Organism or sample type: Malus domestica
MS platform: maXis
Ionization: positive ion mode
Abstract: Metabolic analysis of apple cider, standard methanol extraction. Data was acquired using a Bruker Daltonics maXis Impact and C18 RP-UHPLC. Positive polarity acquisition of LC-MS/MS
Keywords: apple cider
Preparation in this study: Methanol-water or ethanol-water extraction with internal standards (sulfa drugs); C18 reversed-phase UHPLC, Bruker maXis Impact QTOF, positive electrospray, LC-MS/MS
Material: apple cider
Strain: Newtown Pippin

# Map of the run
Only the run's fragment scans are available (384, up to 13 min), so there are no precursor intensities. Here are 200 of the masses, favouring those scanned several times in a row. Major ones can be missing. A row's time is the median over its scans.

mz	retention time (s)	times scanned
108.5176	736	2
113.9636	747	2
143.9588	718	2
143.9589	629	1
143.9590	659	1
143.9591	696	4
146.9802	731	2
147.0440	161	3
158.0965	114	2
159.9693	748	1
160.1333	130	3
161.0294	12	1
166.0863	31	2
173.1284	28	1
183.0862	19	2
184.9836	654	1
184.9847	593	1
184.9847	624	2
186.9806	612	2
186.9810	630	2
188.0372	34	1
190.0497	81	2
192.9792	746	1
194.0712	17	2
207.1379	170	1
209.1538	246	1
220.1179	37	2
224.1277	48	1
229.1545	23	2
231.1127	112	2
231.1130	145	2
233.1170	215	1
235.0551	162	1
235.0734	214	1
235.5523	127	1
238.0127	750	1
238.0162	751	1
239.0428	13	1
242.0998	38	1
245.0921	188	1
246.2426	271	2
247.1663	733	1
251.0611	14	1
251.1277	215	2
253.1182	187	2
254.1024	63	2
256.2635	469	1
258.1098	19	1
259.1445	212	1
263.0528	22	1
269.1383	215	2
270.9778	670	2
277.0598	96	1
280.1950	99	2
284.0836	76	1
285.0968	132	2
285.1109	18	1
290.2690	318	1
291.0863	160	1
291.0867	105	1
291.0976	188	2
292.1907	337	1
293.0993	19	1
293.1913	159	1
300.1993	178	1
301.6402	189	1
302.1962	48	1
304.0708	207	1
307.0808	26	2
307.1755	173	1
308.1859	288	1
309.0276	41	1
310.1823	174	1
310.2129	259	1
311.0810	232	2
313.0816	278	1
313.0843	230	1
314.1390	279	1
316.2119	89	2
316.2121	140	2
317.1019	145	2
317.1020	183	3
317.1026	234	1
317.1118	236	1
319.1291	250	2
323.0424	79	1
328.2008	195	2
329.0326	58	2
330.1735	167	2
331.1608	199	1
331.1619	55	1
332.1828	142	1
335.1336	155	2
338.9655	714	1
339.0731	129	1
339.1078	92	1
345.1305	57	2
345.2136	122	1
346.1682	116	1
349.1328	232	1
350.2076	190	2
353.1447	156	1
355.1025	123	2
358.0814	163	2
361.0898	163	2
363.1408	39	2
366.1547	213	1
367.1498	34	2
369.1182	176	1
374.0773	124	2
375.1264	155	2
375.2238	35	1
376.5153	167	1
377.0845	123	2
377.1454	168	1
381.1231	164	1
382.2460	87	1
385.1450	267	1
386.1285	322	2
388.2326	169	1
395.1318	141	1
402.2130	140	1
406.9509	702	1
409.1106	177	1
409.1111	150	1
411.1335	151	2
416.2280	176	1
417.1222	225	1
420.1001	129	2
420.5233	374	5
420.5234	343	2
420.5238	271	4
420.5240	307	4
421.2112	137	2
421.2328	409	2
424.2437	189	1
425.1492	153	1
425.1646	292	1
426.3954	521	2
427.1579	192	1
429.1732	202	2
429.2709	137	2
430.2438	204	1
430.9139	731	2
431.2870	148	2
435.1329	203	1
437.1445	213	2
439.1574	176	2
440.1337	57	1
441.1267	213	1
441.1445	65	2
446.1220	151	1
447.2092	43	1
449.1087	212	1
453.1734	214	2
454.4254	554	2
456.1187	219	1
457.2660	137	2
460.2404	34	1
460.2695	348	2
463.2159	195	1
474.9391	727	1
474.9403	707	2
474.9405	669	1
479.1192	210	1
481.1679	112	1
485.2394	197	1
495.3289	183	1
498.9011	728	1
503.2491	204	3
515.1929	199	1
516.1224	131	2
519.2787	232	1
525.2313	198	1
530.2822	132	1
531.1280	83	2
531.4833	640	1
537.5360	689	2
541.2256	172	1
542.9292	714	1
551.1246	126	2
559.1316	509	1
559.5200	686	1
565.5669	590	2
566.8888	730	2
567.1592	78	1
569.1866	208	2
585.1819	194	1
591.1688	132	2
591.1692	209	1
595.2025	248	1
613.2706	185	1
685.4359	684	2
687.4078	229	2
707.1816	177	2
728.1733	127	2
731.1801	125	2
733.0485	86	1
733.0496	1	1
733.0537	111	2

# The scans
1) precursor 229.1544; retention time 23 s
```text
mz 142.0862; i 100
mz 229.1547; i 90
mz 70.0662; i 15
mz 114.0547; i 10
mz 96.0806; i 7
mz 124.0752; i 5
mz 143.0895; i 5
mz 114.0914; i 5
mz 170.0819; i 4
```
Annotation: [M]+ of C11H21N2O3; best candidate, uncertain: Tmap, CC(C(=O)N1CCCC1C(=O)[O-])[N+](C)(C)C.
Fragment ions: 96.0806: C6H10N+ | 114.0547: C5H8NO2+ | 114.0914: C6H12NO+ | 124.0752: C7H10NO+ | 142.0862: C7H12NO2+ loss of C4H9NO | 229.1547: precursor
Ranked candidates: Tmap, CC(C(=O)N1CCCC1C(=O)[O-])[N+](C)(C)C as [M]+ (0.68) | C[N+](C)(C)CCC(=O)N1CCCC1C(=O)O as [M]+ (in silico) (0.03) | none of these (0.29)

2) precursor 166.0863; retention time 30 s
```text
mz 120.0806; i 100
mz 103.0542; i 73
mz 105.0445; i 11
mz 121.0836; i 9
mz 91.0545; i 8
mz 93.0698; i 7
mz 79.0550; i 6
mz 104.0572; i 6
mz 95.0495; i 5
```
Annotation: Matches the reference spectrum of Phenylalanine. Formula C9H11NO2, ion [M+H]+, structure NC(Cc1ccccc1)C(=O)O.
Fragment ions: 79.0550: C6H7+ loss of C3H5NO2 | 91.0545: C7H7+ benzyl/tropylium | 93.0698: C7H9+ loss of C2H3NO2 | 95.0495: C6H7O+ loss of C3H5NO | 103.0542: C8H7+ loss of CH5NO2 | 120.0806: C8H10N+ phenylalanine immonium

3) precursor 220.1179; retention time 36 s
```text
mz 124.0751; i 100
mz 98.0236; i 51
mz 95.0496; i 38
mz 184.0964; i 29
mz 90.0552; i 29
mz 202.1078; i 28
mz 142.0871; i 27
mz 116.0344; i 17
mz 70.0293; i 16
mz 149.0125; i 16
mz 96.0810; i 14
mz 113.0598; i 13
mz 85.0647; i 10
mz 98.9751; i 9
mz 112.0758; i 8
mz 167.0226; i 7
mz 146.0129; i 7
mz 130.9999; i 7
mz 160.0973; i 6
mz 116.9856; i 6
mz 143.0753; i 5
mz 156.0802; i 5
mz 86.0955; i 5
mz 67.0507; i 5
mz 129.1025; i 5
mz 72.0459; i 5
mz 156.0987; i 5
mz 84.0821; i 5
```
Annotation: Level 3: C9H17NO5 | [M+H]+ | pantothenic acid or isomer | CC(C)(CO)C(O)C(=O)NCCC(=O)O.
Fragment ions: 70.0293: C3H4NO+ | 85.0647: C5H9O+ | 86.0955: C5H12N+ | 90.0552: C3H8NO2+ | 95.0496: C6H7O+ | 96.0810: C6H10N+ | 98.0236: C4H4NO2+ | 112.0758: C6H10NO+ | 113.0598: C6H9O2+ | 116.0344: C4H6NO3+ | 124.0751: C7H10NO+ | 142.0871: C7H12NO2+ loss of C2H6O3 | 160.0973: C7H14NO3+ loss of C2H4O2 | 184.0964: C9H14NO3+ loss of 2 H2O | 202.1078: C9H16NO4+ loss of H2O

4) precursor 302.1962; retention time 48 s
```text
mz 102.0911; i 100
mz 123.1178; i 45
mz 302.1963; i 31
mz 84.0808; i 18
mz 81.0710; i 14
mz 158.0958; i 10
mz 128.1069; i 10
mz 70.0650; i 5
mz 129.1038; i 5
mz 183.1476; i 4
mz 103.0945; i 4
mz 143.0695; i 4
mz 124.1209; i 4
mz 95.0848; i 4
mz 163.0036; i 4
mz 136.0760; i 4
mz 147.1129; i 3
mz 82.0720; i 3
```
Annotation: [M+H]+ of C15H27NO5; best candidate, uncertain: CC1(C)CC(OC(=O)CCC(=O)O)CC(C)(C)N1CCO.
Fragment ions: 70.0650: C4H8N+ | 84.0808: C5H10N+ | 102.0911: C5H12NO+ | 128.1069: C7H14NO+ | 143.0695: C7H11O3+ | 158.0958: C11H12N+ | 302.1963: precursor
Ranked candidates for C15H27NO5 [M+H]+: CC1(C)CC(OC(=O)CCC(=O)O)CC(C)(C)N1CCO (0.64) | CC1(C)CC(O)CC(C)(C)N1CCOC(=O)CCC(=O)O (0.05) | CCON1C(C)(C)CC(OC(=O)CCC(=O)O)CC1(C)C (0.04) | CC(O)N1C(C)(C)CC(OC(=O)CCC(=O)O)CC1(C)C (0.03) | none of these (0.24)

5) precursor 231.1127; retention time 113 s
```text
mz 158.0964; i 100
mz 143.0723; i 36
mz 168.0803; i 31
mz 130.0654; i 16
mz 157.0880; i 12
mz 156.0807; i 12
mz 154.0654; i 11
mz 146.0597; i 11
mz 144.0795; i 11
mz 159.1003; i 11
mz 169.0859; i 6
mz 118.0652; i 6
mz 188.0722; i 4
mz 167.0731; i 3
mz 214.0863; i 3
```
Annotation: [M+H]+, C13H14N2O2, c12ccccc1[nH]c1c2CC(C(=O)O)NC1C, Tetrahydroharman-3-carboxylic acid [level 2].
Fragment ions: 118.0652: C8H8N+ | 130.0654: C9H8N+ indolylmethyl (quinolinium) | 143.0723: C10H9N+• | 146.0597: C9H8NO+ loss of C4H7NO | 154.0654: C11H8N+ loss of C2H7NO2 | 156.0807: C11H10N+ loss of C2H5NO2 | 157.0880: C11H11N+• | 158.0964: C11H12N+ loss of C2H3NO2 | 168.0803: C12H10N+ loss of CH5NO2 | 214.0863: C13H12NO2+ loss of NH3

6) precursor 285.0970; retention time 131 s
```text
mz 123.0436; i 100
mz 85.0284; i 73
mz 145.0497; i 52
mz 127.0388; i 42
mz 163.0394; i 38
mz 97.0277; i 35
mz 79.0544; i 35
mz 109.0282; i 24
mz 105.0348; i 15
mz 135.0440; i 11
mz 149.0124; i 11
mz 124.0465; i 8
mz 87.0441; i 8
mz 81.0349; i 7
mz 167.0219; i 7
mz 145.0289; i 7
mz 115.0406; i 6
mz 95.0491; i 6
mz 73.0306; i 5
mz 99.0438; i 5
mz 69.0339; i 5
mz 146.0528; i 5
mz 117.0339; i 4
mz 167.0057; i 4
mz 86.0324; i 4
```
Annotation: Likely Benzoyl-beta-D-glucoside, O=C(OC1OC(CO)C(O)C(O)C1O)c1ccccc1 or a close isomer (C13H16O7, [M+H]+).
Fragment ions: 69.0339: C4H5O+ | 79.0544: C6H7+ | 85.0284: C4H5O2+ | 87.0441: C4H7O2+ | 95.0491: C6H7O+ | 97.0277: C5H5O2+ | 99.0438: C5H7O2+ | 109.0282: C6H5O2+ | 117.0339: C8H5O+ | 123.0436: C7H7O2+ | 127.0388: C6H7O3+ | 135.0440: C8H7O2+ | 145.0289: C9H5O2+ | 145.0497: C6H9O4+ | 163.0394: C9H7O3+

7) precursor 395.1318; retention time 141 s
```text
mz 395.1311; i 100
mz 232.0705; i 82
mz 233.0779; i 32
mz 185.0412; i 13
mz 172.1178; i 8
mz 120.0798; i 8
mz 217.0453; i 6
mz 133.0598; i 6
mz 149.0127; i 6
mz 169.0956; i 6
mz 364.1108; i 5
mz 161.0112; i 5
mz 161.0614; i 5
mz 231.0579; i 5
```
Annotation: Tentatively Syringin, COc1cc(C=CCO)cc(OC)c1OC1OC(CO)C(O)C(O)C1O or a related isomer (C17H24O9, [M+Na]+). This scan alone may not settle the call.
Fragment ions: 185.0412: C6H10NaO5+ | 232.0705: C11H13NaO4+• | 233.0779: C11H14NaO4+ | 395.1311: precursor

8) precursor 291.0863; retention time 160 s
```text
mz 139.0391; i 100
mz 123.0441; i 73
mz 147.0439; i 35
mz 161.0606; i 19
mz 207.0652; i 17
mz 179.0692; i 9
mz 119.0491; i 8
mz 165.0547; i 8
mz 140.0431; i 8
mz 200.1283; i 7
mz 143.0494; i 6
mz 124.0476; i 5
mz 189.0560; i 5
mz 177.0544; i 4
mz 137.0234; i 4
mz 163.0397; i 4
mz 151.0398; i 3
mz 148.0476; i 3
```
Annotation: Level 2: epicatechin | C15H14O6 | [M+H]+ | Oc1cc(O)c2c(c1)OC(c1ccc(O)c(O)c1)C(O)C2 The isomer 3`,4,4`,5,7-Pentahydroxyflavan (Oc1cc(O)c2c(c1)OC(c1ccc(O)c(O)c1)CC2O) fits about as well.
Fragment ions: 119.0491: C8H7O+ | 123.0441: C7H7O2+ | 137.0234: C7H5O3+ | 139.0391: C7H7O3+ | 143.0494: C10H7O+ | 147.0439: C9H7O2+ | 151.0398: C8H7O3+ | 161.0606: C10H9O2+ | 163.0397: C9H7O3+ | 165.0547: C9H9O3+ | 177.0544: C10H9O3+ | 207.0652: C11H11O4+ loss of C4H4O2

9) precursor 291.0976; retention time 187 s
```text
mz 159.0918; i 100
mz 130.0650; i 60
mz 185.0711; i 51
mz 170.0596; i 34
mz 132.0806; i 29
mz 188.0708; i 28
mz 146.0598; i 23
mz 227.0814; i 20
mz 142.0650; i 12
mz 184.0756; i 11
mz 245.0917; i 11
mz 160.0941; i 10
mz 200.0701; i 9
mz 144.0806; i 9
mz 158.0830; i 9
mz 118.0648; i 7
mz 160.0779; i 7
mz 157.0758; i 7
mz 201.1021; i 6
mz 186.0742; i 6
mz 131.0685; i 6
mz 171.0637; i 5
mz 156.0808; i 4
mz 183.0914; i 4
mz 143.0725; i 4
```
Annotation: [M+H]+ of C14H14N2O5; best candidate, uncertain: Malonyltryptophan, O=C(O)CC(=O)NC(Cc1c[nH]c2ccccc12)C(=O)O.
Fragment ions: 118.0648: C8H8N+ | 130.0650: C9H8N+ | 132.0806: C9H10N+ | 142.0650: C10H8N+ | 144.0806: C10H10N+ | 146.0598: C9H8NO+ | 156.0808: C11H10N+ | 157.0758: C10H9N2+ | 159.0918: C10H11N2+ | 170.0596: C11H8NO+ | 184.0756: C12H10NO+ | 185.0711: C11H9N2O+ | 188.0708: C11H10NO2+ | 200.0701: C12H10NO2+ loss of C2H5NO3 | 201.1021: C12H13N2O+ loss of C2H2O4 | 227.0814: C13H11N2O2+ loss of CH2O2 + H2O | 245.0917: C13H13N2O3+ loss of CH2O2
Ranked candidates for C14H14N2O5 [M+H]+: Malonyltryptophan, O=C(O)CC(=O)NC(Cc1c[nH]c2ccccc12)C(=O)O (0.67) | none of these (0.33)

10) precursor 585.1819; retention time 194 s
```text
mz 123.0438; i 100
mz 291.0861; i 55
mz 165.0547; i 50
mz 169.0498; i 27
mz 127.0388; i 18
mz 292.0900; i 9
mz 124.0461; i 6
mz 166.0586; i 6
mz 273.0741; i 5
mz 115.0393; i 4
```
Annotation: Tentatively 3-hydroxyphloretin 2'-O-xylosylglucoside, O=C(CCc1ccc(O)c(O)c1)c1c(O)cc(O)cc1OC1OC(COC2OCC(O)C(O)C2O)C(O)C(O)C1O or a related isomer (C26H32O15, [M+H]+).
Fragment ions: 115.0393: C5H7O3+ | 123.0438: C7H7O2+ | 127.0388: C6H7O3+ | 165.0547: C9H9O3+ | 169.0498: C8H9O4+ | 291.0861: C15H15O6+

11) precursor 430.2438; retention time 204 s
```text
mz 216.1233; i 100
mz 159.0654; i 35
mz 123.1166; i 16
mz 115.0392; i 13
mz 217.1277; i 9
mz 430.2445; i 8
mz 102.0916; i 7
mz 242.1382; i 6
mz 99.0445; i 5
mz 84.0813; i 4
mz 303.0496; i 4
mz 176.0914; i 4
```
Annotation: [M+H]+ of C21H35NO8, probably COC(=O)CCC(=O)OCCN1C(C)(C)CC(OC(=O)CCC(=O)OC)CC1(C)C.
Fragment ions: 84.0813: C5H10N+ tetrahydropyridinium (piperidine type) | 99.0445: C5H7O2+ | 102.0916: C5H12NO+ | 115.0392: C5H7O3+ | 123.1166: C9H15+ | 159.0654: C7H11O4+ | 216.1233: C10H18NO4+ | 242.1382: C12H20NO4+ | 430.2445: precursor
Ranked candidates for C21H35NO8 [M+H]+: COC(=O)CCC(=O)OCCN1C(C)(C)CC(OC(=O)CCC(=O)OC)CC1(C)C (0.78) | none of these (0.22)

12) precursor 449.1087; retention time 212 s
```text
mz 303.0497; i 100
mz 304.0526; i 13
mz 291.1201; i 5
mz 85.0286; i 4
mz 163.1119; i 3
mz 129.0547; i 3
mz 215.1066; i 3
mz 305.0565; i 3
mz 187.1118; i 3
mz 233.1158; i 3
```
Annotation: Level 2: quercitrin | C21H20O11 | [M+H]+ | CC1OC(Oc2c(-c3ccc(O)c(O)c3)oc3cc(O)cc(O)c3c2=O)C(O)C(O)C1O Stereochemistry is not determined.
Fragment ions: 85.0286: C4H5O2+ | 129.0547: C6H9O3+ | 303.0497: C15H11O7+

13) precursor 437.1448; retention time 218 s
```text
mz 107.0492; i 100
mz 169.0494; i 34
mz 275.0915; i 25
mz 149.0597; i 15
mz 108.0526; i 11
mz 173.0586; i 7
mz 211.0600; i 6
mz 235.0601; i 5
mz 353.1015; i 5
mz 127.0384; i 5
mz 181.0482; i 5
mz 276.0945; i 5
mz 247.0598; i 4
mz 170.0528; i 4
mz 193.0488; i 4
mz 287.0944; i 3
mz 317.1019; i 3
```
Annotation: [M+H]+, C21H24O10, O=C(CCc1ccc(O)cc1)c1c(O)cc(O)cc1OC1OC(CO)C(O)C(O)C1O, Phloridzin [level 2] Regioisomers cannot be ruled out by MS2.
Fragment ions: 107.0492: C7H7O+ | 127.0384: C6H7O3+ | 149.0597: C9H9O2+ | 169.0494: C8H9O4+ | 193.0488: C10H9O4+ | 211.0600: C10H11O5+ | 235.0601: C12H11O5+ | 247.0598: C13H11O5+ | 275.0915: C15H15O5+ | 317.1019: C17H17O6+ | 353.1015: C20H17O6+

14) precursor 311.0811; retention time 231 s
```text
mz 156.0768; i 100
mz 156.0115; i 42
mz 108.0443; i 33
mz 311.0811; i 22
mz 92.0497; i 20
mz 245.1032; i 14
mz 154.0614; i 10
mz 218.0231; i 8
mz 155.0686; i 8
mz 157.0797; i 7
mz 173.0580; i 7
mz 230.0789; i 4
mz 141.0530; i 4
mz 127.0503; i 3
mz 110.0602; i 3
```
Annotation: [M+H]+ of C12H14N4O4S, probably Sulfadimethoxine, COc1cc(NS(=O)(=O)c2ccc(N)cc2)nc(OC)n1. Likely class: Benzene and substituted derivatives.
Fragment ions: 92.0497: C6H6N+ | 108.0443: C6H6NO+ | 154.0614: C6H8N3O2+ | 156.0115: C6H6NO2S+ | 156.0768: C6H10N3O2+ | 218.0231: C6H8N3O4S+ loss of C6H7N | 245.1032: C12H13N4O2+ loss of H2O2S | 311.0811: precursor
Ranked candidates for C12H14N4O4S [M+H]+: Sulfadimethoxine, COc1cc(NS(=O)(=O)c2ccc(N)cc2)nc(OC)n1 (0.79) | sulphamoprine, COc1cc(OC)nc(NS(=O)(=O)c2ccc(N)cc2)n1 (0.09) | Sulfadoxine, COc1ncnc(NS(=O)(=O)c2ccc(N)cc2)c1OC (0.05) | none of these (0.07)

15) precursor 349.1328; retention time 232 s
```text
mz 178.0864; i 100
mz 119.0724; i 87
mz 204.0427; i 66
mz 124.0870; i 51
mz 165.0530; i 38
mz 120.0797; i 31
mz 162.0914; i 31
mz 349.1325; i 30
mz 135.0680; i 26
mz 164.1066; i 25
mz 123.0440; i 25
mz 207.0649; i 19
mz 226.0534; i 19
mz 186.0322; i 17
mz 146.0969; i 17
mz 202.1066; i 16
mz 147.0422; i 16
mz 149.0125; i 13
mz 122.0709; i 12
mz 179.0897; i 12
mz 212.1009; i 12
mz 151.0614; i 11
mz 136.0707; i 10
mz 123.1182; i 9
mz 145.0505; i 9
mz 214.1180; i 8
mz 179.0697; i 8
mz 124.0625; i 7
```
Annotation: Tentatively Cc1cc(C)nc(NS(=O)(=O)c2ccc(NC(=O)C(C)C)cc2)n1 or a related isomer (C16H20N4O3S, [M+H]+).
Fragment ions: 119.0724: C8H9N+• | 122.0709: C6H8N3+ | 123.0440: C7H7O2+ | 124.0870: C6H10N3+ | 135.0680: C8H9NO+• | 145.0505: C7H5N4+ | 146.0969: C10H12N+ | 147.0422: C7H5N3O+• | 151.0614: C6H7N4O+ | 162.0914: C10H12NO+ | 164.1066: C10H14NO+ | 165.0530: C7H7N3O2+• | 178.0864: C10H12NO2+ | 179.0697: C10H11O3+ | 186.0322: C6H8N3O2S+ | 204.0427: C6H10N3O3S+ | 214.1180: C9H16N3O3+ | 226.0534: C10H12NO3S+ | 349.1325: precursor

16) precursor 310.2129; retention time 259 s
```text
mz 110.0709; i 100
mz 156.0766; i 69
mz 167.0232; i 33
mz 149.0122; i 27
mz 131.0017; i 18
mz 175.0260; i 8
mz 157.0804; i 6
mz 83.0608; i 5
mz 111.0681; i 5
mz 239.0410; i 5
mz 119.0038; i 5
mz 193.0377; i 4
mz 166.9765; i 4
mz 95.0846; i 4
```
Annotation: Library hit: C10:0 N-Acyl Histidine; C16H27N3O3; [M+H]+; CCCCCCCCCC(=O)NC(Cc1c[nH]cn1)C(=O)O.
Fragment ions: 110.0709: C5H8N3+ histidine immonium | 156.0766: C6H10N3O2+

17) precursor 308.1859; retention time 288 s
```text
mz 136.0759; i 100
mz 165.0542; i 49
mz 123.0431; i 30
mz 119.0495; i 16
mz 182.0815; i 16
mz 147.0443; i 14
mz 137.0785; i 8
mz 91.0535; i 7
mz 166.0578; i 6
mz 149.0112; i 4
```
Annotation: Tyr-C8:0, C17H25NO4, [M+H]+, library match (level 2). SMILES CCCCCCCC(=O)NC(Cc1ccc(O)cc1)C(=O)O.
Fragment ions: 91.0535: C7H7+ benzyl/tropylium | 119.0495: C8H7O+ | 123.0431: C7H7O2+ | 136.0759: C8H10NO+ tyrosine immonium | 147.0443: C9H7O2+ | 165.0542: C9H9O3+ | 182.0815: C9H12NO3+

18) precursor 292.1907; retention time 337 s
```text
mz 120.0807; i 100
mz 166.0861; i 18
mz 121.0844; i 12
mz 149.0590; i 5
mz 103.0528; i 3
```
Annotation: C17H25NO3, seen as [M+H]+. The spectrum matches Phe-C8:0, C(CCCCC)CC(=O)NC(Cc1ccccc1)C(=O)O (MSI level 2). A positional isomer or stereoisomer could give the same spectrum.
Fragment ions: 120.0807: C8H10N+ phenylalanine immonium | 149.0590: C9H9O2+ | 166.0861: C9H12NO2+

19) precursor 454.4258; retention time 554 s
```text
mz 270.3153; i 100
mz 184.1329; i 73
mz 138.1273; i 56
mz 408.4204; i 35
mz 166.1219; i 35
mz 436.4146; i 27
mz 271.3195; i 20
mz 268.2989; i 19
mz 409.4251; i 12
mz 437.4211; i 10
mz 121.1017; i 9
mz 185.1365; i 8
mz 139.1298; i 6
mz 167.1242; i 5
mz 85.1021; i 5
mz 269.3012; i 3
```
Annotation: Tentatively 10-(octadecylamino)-10-oxodecanoic acid, CCCCCCCCCCCCCCCCCCNC(=O)CCCCCCCCC(=O)O or a related isomer (C28H55NO3, [M+H]+).
Fragment ions: 85.1021: C6H13+ | 121.1017: C9H13+ | 138.1273: C9H16N+ | 166.1219: C10H16NO+ | 184.1329: C10H18NO2+ | 268.2989: C18H38N+ | 270.3153: C18H40N+ | 408.4204: C27H54NO+ loss of CH2O2 | 436.4146: C28H54NO2+ loss of H2O

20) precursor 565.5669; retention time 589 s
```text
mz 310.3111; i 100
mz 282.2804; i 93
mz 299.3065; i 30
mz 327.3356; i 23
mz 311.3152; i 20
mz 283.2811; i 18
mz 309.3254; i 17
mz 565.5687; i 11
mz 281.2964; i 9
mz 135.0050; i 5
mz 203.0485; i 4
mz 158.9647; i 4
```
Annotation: Likely N-[2-(hexadecanoylamino)ethyl]octadecanamide, CCCCCCCCCCCCCCCCCC(=O)NCCNC(=O)CCCCCCCCCCCCCCC or a close isomer (C36H72N2O2, [M+H]+).
Fragment ions: 281.2964: C18H37N2+ | 282.2804: C18H36NO+ | 299.3065: C18H39N2O+ | 309.3254: C20H41N2+ | 310.3111: C20H40NO+ | 327.3356: C20H43N2O+ | 565.5687: precursor

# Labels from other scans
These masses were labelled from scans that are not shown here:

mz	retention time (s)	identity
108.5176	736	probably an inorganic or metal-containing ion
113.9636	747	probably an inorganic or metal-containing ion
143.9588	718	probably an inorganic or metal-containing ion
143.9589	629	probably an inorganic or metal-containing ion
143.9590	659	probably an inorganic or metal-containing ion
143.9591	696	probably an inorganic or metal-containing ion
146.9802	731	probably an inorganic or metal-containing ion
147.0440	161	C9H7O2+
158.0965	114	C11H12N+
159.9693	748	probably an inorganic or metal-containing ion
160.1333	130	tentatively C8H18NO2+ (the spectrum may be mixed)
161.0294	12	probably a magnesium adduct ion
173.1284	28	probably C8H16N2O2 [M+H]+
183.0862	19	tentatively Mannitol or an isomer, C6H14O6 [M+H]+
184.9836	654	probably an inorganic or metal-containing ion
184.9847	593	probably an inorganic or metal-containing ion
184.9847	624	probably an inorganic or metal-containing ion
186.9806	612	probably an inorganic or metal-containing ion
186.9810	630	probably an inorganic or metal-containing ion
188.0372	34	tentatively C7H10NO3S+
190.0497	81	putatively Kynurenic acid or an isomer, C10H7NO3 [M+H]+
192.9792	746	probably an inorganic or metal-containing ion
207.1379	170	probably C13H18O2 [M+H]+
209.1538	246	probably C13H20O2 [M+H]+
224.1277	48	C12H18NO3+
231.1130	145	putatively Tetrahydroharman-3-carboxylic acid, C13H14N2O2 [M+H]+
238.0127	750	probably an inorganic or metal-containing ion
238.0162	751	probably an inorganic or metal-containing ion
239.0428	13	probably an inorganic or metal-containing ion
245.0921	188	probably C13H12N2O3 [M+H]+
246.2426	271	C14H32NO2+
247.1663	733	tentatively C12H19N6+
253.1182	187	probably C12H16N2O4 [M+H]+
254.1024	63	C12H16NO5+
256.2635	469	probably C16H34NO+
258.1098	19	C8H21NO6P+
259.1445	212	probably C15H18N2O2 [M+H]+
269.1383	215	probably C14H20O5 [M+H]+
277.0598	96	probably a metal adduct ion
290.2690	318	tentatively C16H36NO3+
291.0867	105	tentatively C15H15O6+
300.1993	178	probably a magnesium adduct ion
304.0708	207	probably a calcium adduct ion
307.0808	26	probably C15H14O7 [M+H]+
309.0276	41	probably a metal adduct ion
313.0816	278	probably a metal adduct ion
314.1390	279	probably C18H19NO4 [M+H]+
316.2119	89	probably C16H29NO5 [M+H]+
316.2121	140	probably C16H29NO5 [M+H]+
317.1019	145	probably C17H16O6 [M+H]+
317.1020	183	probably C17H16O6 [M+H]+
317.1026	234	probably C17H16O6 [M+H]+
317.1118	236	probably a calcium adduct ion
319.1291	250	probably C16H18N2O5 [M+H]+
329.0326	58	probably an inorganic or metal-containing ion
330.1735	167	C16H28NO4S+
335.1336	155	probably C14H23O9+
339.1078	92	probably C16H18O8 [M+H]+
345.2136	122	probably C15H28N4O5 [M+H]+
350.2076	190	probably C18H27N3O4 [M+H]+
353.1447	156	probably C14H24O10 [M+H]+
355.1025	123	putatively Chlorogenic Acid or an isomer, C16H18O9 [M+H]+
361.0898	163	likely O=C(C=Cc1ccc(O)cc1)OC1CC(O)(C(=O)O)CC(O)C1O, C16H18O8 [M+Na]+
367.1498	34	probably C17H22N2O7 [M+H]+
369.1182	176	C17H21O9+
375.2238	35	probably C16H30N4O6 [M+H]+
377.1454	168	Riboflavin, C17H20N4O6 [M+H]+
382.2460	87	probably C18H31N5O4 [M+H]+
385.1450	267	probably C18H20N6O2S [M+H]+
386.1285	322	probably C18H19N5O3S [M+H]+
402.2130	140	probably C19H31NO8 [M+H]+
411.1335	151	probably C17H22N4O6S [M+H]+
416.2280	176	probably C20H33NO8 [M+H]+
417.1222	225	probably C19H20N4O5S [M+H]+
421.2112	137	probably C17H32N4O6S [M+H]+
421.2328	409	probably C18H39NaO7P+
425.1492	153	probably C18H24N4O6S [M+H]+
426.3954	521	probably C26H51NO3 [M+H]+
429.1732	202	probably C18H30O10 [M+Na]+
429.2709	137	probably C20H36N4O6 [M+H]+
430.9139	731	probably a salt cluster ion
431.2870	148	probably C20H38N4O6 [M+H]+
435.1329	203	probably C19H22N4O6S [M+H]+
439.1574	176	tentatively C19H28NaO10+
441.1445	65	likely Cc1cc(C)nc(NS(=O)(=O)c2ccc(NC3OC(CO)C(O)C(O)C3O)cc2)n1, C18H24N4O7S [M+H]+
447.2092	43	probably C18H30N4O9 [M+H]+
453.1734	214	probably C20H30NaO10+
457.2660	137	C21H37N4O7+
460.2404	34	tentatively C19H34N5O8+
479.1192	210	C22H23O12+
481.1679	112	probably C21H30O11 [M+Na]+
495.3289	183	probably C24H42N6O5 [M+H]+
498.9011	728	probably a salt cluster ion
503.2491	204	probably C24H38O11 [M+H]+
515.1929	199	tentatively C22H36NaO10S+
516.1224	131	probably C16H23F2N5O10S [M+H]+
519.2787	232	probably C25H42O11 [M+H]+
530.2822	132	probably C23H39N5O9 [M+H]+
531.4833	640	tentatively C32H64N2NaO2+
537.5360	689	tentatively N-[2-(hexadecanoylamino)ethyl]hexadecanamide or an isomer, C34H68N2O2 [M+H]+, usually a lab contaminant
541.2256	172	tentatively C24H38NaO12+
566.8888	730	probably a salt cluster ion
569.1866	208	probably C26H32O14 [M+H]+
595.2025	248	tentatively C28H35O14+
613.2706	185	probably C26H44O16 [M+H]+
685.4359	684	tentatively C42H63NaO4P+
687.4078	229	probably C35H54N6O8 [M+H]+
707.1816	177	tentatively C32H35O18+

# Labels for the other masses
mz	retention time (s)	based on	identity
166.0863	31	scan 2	putatively Phenylalanine, C9H11NO2 [M+H]+
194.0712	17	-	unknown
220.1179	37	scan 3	tentatively pantothenic acid or an isomer, C9H17NO5 [M+H]+
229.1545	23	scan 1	tentatively Tmap, C11H21N2O3 [M]+
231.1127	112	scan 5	putatively Tetrahydroharman-3-carboxylic acid, C13H14N2O2 [M+H]+
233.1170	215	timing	probably [M+H-2H2O]+ of the molecule that gives 269.1383 (C14H20O5)
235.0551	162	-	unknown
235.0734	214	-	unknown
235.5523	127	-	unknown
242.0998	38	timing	probably [M+Na]+ of the molecule that gives 220.1179 (tentatively pantothenic acid or an isomer)
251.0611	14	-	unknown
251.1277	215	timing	probably [M+H-H2O]+ of the molecule that gives 269.1383 (C14H20O5)
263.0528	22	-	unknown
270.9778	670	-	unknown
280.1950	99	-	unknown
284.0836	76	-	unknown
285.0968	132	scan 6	likely Benzoyl-beta-D-glucoside or an isomer, C13H16O7 [M+H]+
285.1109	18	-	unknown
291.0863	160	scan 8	putatively epicatechin or an isomer, C15H14O6 [M+H]+
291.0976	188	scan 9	tentatively Malonyltryptophan, C14H14N2O5 [M+H]+
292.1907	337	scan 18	putatively Phe-C8:0, C17H25NO3 [M+H]+
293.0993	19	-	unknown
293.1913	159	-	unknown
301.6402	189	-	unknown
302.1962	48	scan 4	tentatively CC1(C)CC(OC(=O)CCC(=O)O)CC(C)(C)N1CCO, C15H27NO5 [M+H]+, usually a lab contaminant
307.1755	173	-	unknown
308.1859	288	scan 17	putatively Tyr-C8:0, C17H25NO4 [M+H]+
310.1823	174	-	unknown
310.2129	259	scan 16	putatively C10:0 N-Acyl Histidine, C16H27N3O3 [M+H]+
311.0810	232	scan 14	likely Sulfadimethoxine, C12H14N4O4S [M+H]+, often an added standard
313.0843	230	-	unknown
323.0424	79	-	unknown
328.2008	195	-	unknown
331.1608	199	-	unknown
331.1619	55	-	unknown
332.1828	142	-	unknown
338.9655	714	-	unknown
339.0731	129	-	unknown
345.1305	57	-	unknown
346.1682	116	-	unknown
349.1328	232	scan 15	tentatively Cc1cc(C)nc(NS(=O)(=O)c2ccc(NC(=O)C(C)C)cc2)n1 or an isomer, C16H20N4O3S [M+H]+
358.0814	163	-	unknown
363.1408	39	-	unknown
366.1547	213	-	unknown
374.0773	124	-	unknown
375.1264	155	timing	probably [M+Na]+ of the molecule that gives 353.1447 (C14H24O10)
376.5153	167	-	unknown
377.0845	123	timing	probably [M+Na]+ of the molecule that gives 355.1025 (putatively Chlorogenic Acid or an isomer)
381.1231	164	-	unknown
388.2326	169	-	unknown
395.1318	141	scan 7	tentatively Syringin or an isomer, C17H24O9 [M+Na]+
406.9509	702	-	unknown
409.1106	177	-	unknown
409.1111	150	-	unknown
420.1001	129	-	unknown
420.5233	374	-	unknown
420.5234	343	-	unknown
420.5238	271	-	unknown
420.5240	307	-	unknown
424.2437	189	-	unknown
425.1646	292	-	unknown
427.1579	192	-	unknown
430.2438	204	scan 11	likely COC(=O)CCC(=O)OCCN1C(C)(C)CC(OC(=O)CCC(=O)OC)CC1(C)C, C21H35NO8 [M+H]+, usually a lab contaminant
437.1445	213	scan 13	putatively Phloridzin or an isomer, C21H24O10 [M+H]+
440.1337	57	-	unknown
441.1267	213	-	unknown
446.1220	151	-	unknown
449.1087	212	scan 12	putatively quercitrin or an isomer, C21H20O11 [M+H]+
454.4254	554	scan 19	tentatively 10-(octadecylamino)-10-oxodecanoic acid or an isomer, C28H55NO3 [M+H]+, usually a lab contaminant
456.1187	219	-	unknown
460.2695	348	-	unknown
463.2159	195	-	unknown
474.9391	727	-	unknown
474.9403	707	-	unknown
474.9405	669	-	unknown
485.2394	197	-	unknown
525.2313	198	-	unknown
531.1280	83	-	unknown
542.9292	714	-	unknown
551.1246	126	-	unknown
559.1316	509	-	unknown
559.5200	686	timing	probably [M+Na]+ of the molecule that gives 537.5360 (tentatively N-[2-(hexadecanoylamino)ethyl]hexadecanamide or an isomer), usually a lab contaminant
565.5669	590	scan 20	likely N-[2-(hexadecanoylamino)ethyl]octadecanamide or an isomer, C36H72N2O2 [M+H]+, usually a lab contaminant
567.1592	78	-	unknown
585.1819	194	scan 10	tentatively 3-hydroxyphloretin 2'-O-xylosylglucoside or an isomer, C26H32O15 [M+H]+
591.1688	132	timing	probably [2M+Na]+ of the molecule that gives 285.0968 (likely Benzoyl-beta-D-glucoside or an isomer)
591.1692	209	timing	probably [M+Na]+ of the molecule that gives 569.1866 (C26H32O14)
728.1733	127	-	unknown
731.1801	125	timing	probably [2M+Na]+ of the molecule that gives 355.1025 (putatively Chlorogenic Acid or an isomer)
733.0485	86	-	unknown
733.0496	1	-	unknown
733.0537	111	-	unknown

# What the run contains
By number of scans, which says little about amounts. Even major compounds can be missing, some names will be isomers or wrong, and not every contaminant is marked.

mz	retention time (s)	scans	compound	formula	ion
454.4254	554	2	tentatively 10-(octadecylamino)-10-oxodecanoic acid or an isomer, usually a lab contaminant	C28H55NO3	[M+H]+
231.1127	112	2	putatively Tetrahydroharman-3-carboxylic acid	C13H14N2O2	[M+H]+
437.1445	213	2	putatively Phloridzin or an isomer	C21H24O10	[M+H]+
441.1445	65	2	likely Cc1cc(C)nc(NS(=O)(=O)c2ccc(NC3OC(CO)C(O)C(O)C3O)cc2)n1	C18H24N4O7S	[M+H]+
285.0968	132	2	likely Benzoyl-beta-D-glucoside or an isomer	C13H16O7	[M+H]+
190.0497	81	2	putatively Kynurenic acid or an isomer	C10H7NO3	[M+H]+
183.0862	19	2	tentatively Mannitol or an isomer	C6H14O6	[M+H]+
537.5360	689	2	tentatively N-[2-(hexadecanoylamino)ethyl]hexadecanamide or an isomer, usually a lab contaminant	C34H68N2O2	[M+H]+
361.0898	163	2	likely O=C(C=Cc1ccc(O)cc1)OC1CC(O)(C(=O)O)CC(O)C1O	C16H18O8	[M+Na]+
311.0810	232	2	likely Sulfadimethoxine, often an added standard	C12H14N4O4S	[M+H]+
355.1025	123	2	putatively Chlorogenic Acid or an isomer	C16H18O9	[M+H]+
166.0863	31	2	putatively Phenylalanine	C9H11NO2	[M+H]+
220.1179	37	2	tentatively pantothenic acid or an isomer	C9H17NO5	[M+H]+
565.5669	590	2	likely N-[2-(hexadecanoylamino)ethyl]octadecanamide or an isomer, usually a lab contaminant	C36H72N2O2	[M+H]+
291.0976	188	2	tentatively Malonyltryptophan	C14H14N2O5	[M+H]+
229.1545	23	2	tentatively Tmap	C11H21N2O3	[M]+
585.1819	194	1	tentatively 3-hydroxyphloretin 2'-O-xylosylglucoside or an isomer	C26H32O15	[M+H]+
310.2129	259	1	putatively C10:0 N-Acyl Histidine	C16H27N3O3	[M+H]+
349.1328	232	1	tentatively Cc1cc(C)nc(NS(=O)(=O)c2ccc(NC(=O)C(C)C)cc2)n1 or an isomer	C16H20N4O3S	[M+H]+
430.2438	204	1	likely COC(=O)CCC(=O)OCCN1C(C)(C)CC(OC(=O)CCC(=O)OC)CC1(C)C, usually a lab contaminant	C21H35NO8	[M+H]+
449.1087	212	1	putatively quercitrin or an isomer	C21H20O11	[M+H]+
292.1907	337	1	putatively Phe-C8:0	C17H25NO3	[M+H]+
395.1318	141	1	tentatively Syringin or an isomer	C17H24O9	[M+Na]+
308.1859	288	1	putatively Tyr-C8:0	C17H25NO4	[M+H]+
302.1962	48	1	tentatively CC1(C)CC(OC(=O)CCC(=O)O)CC(C)(C)N1CCO, usually a lab contaminant	C15H27NO5	[M+H]+
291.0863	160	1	putatively epicatechin or an isomer	C15H14O6	[M+H]+
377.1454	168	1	Riboflavin	C17H20N4O6	[M+H]+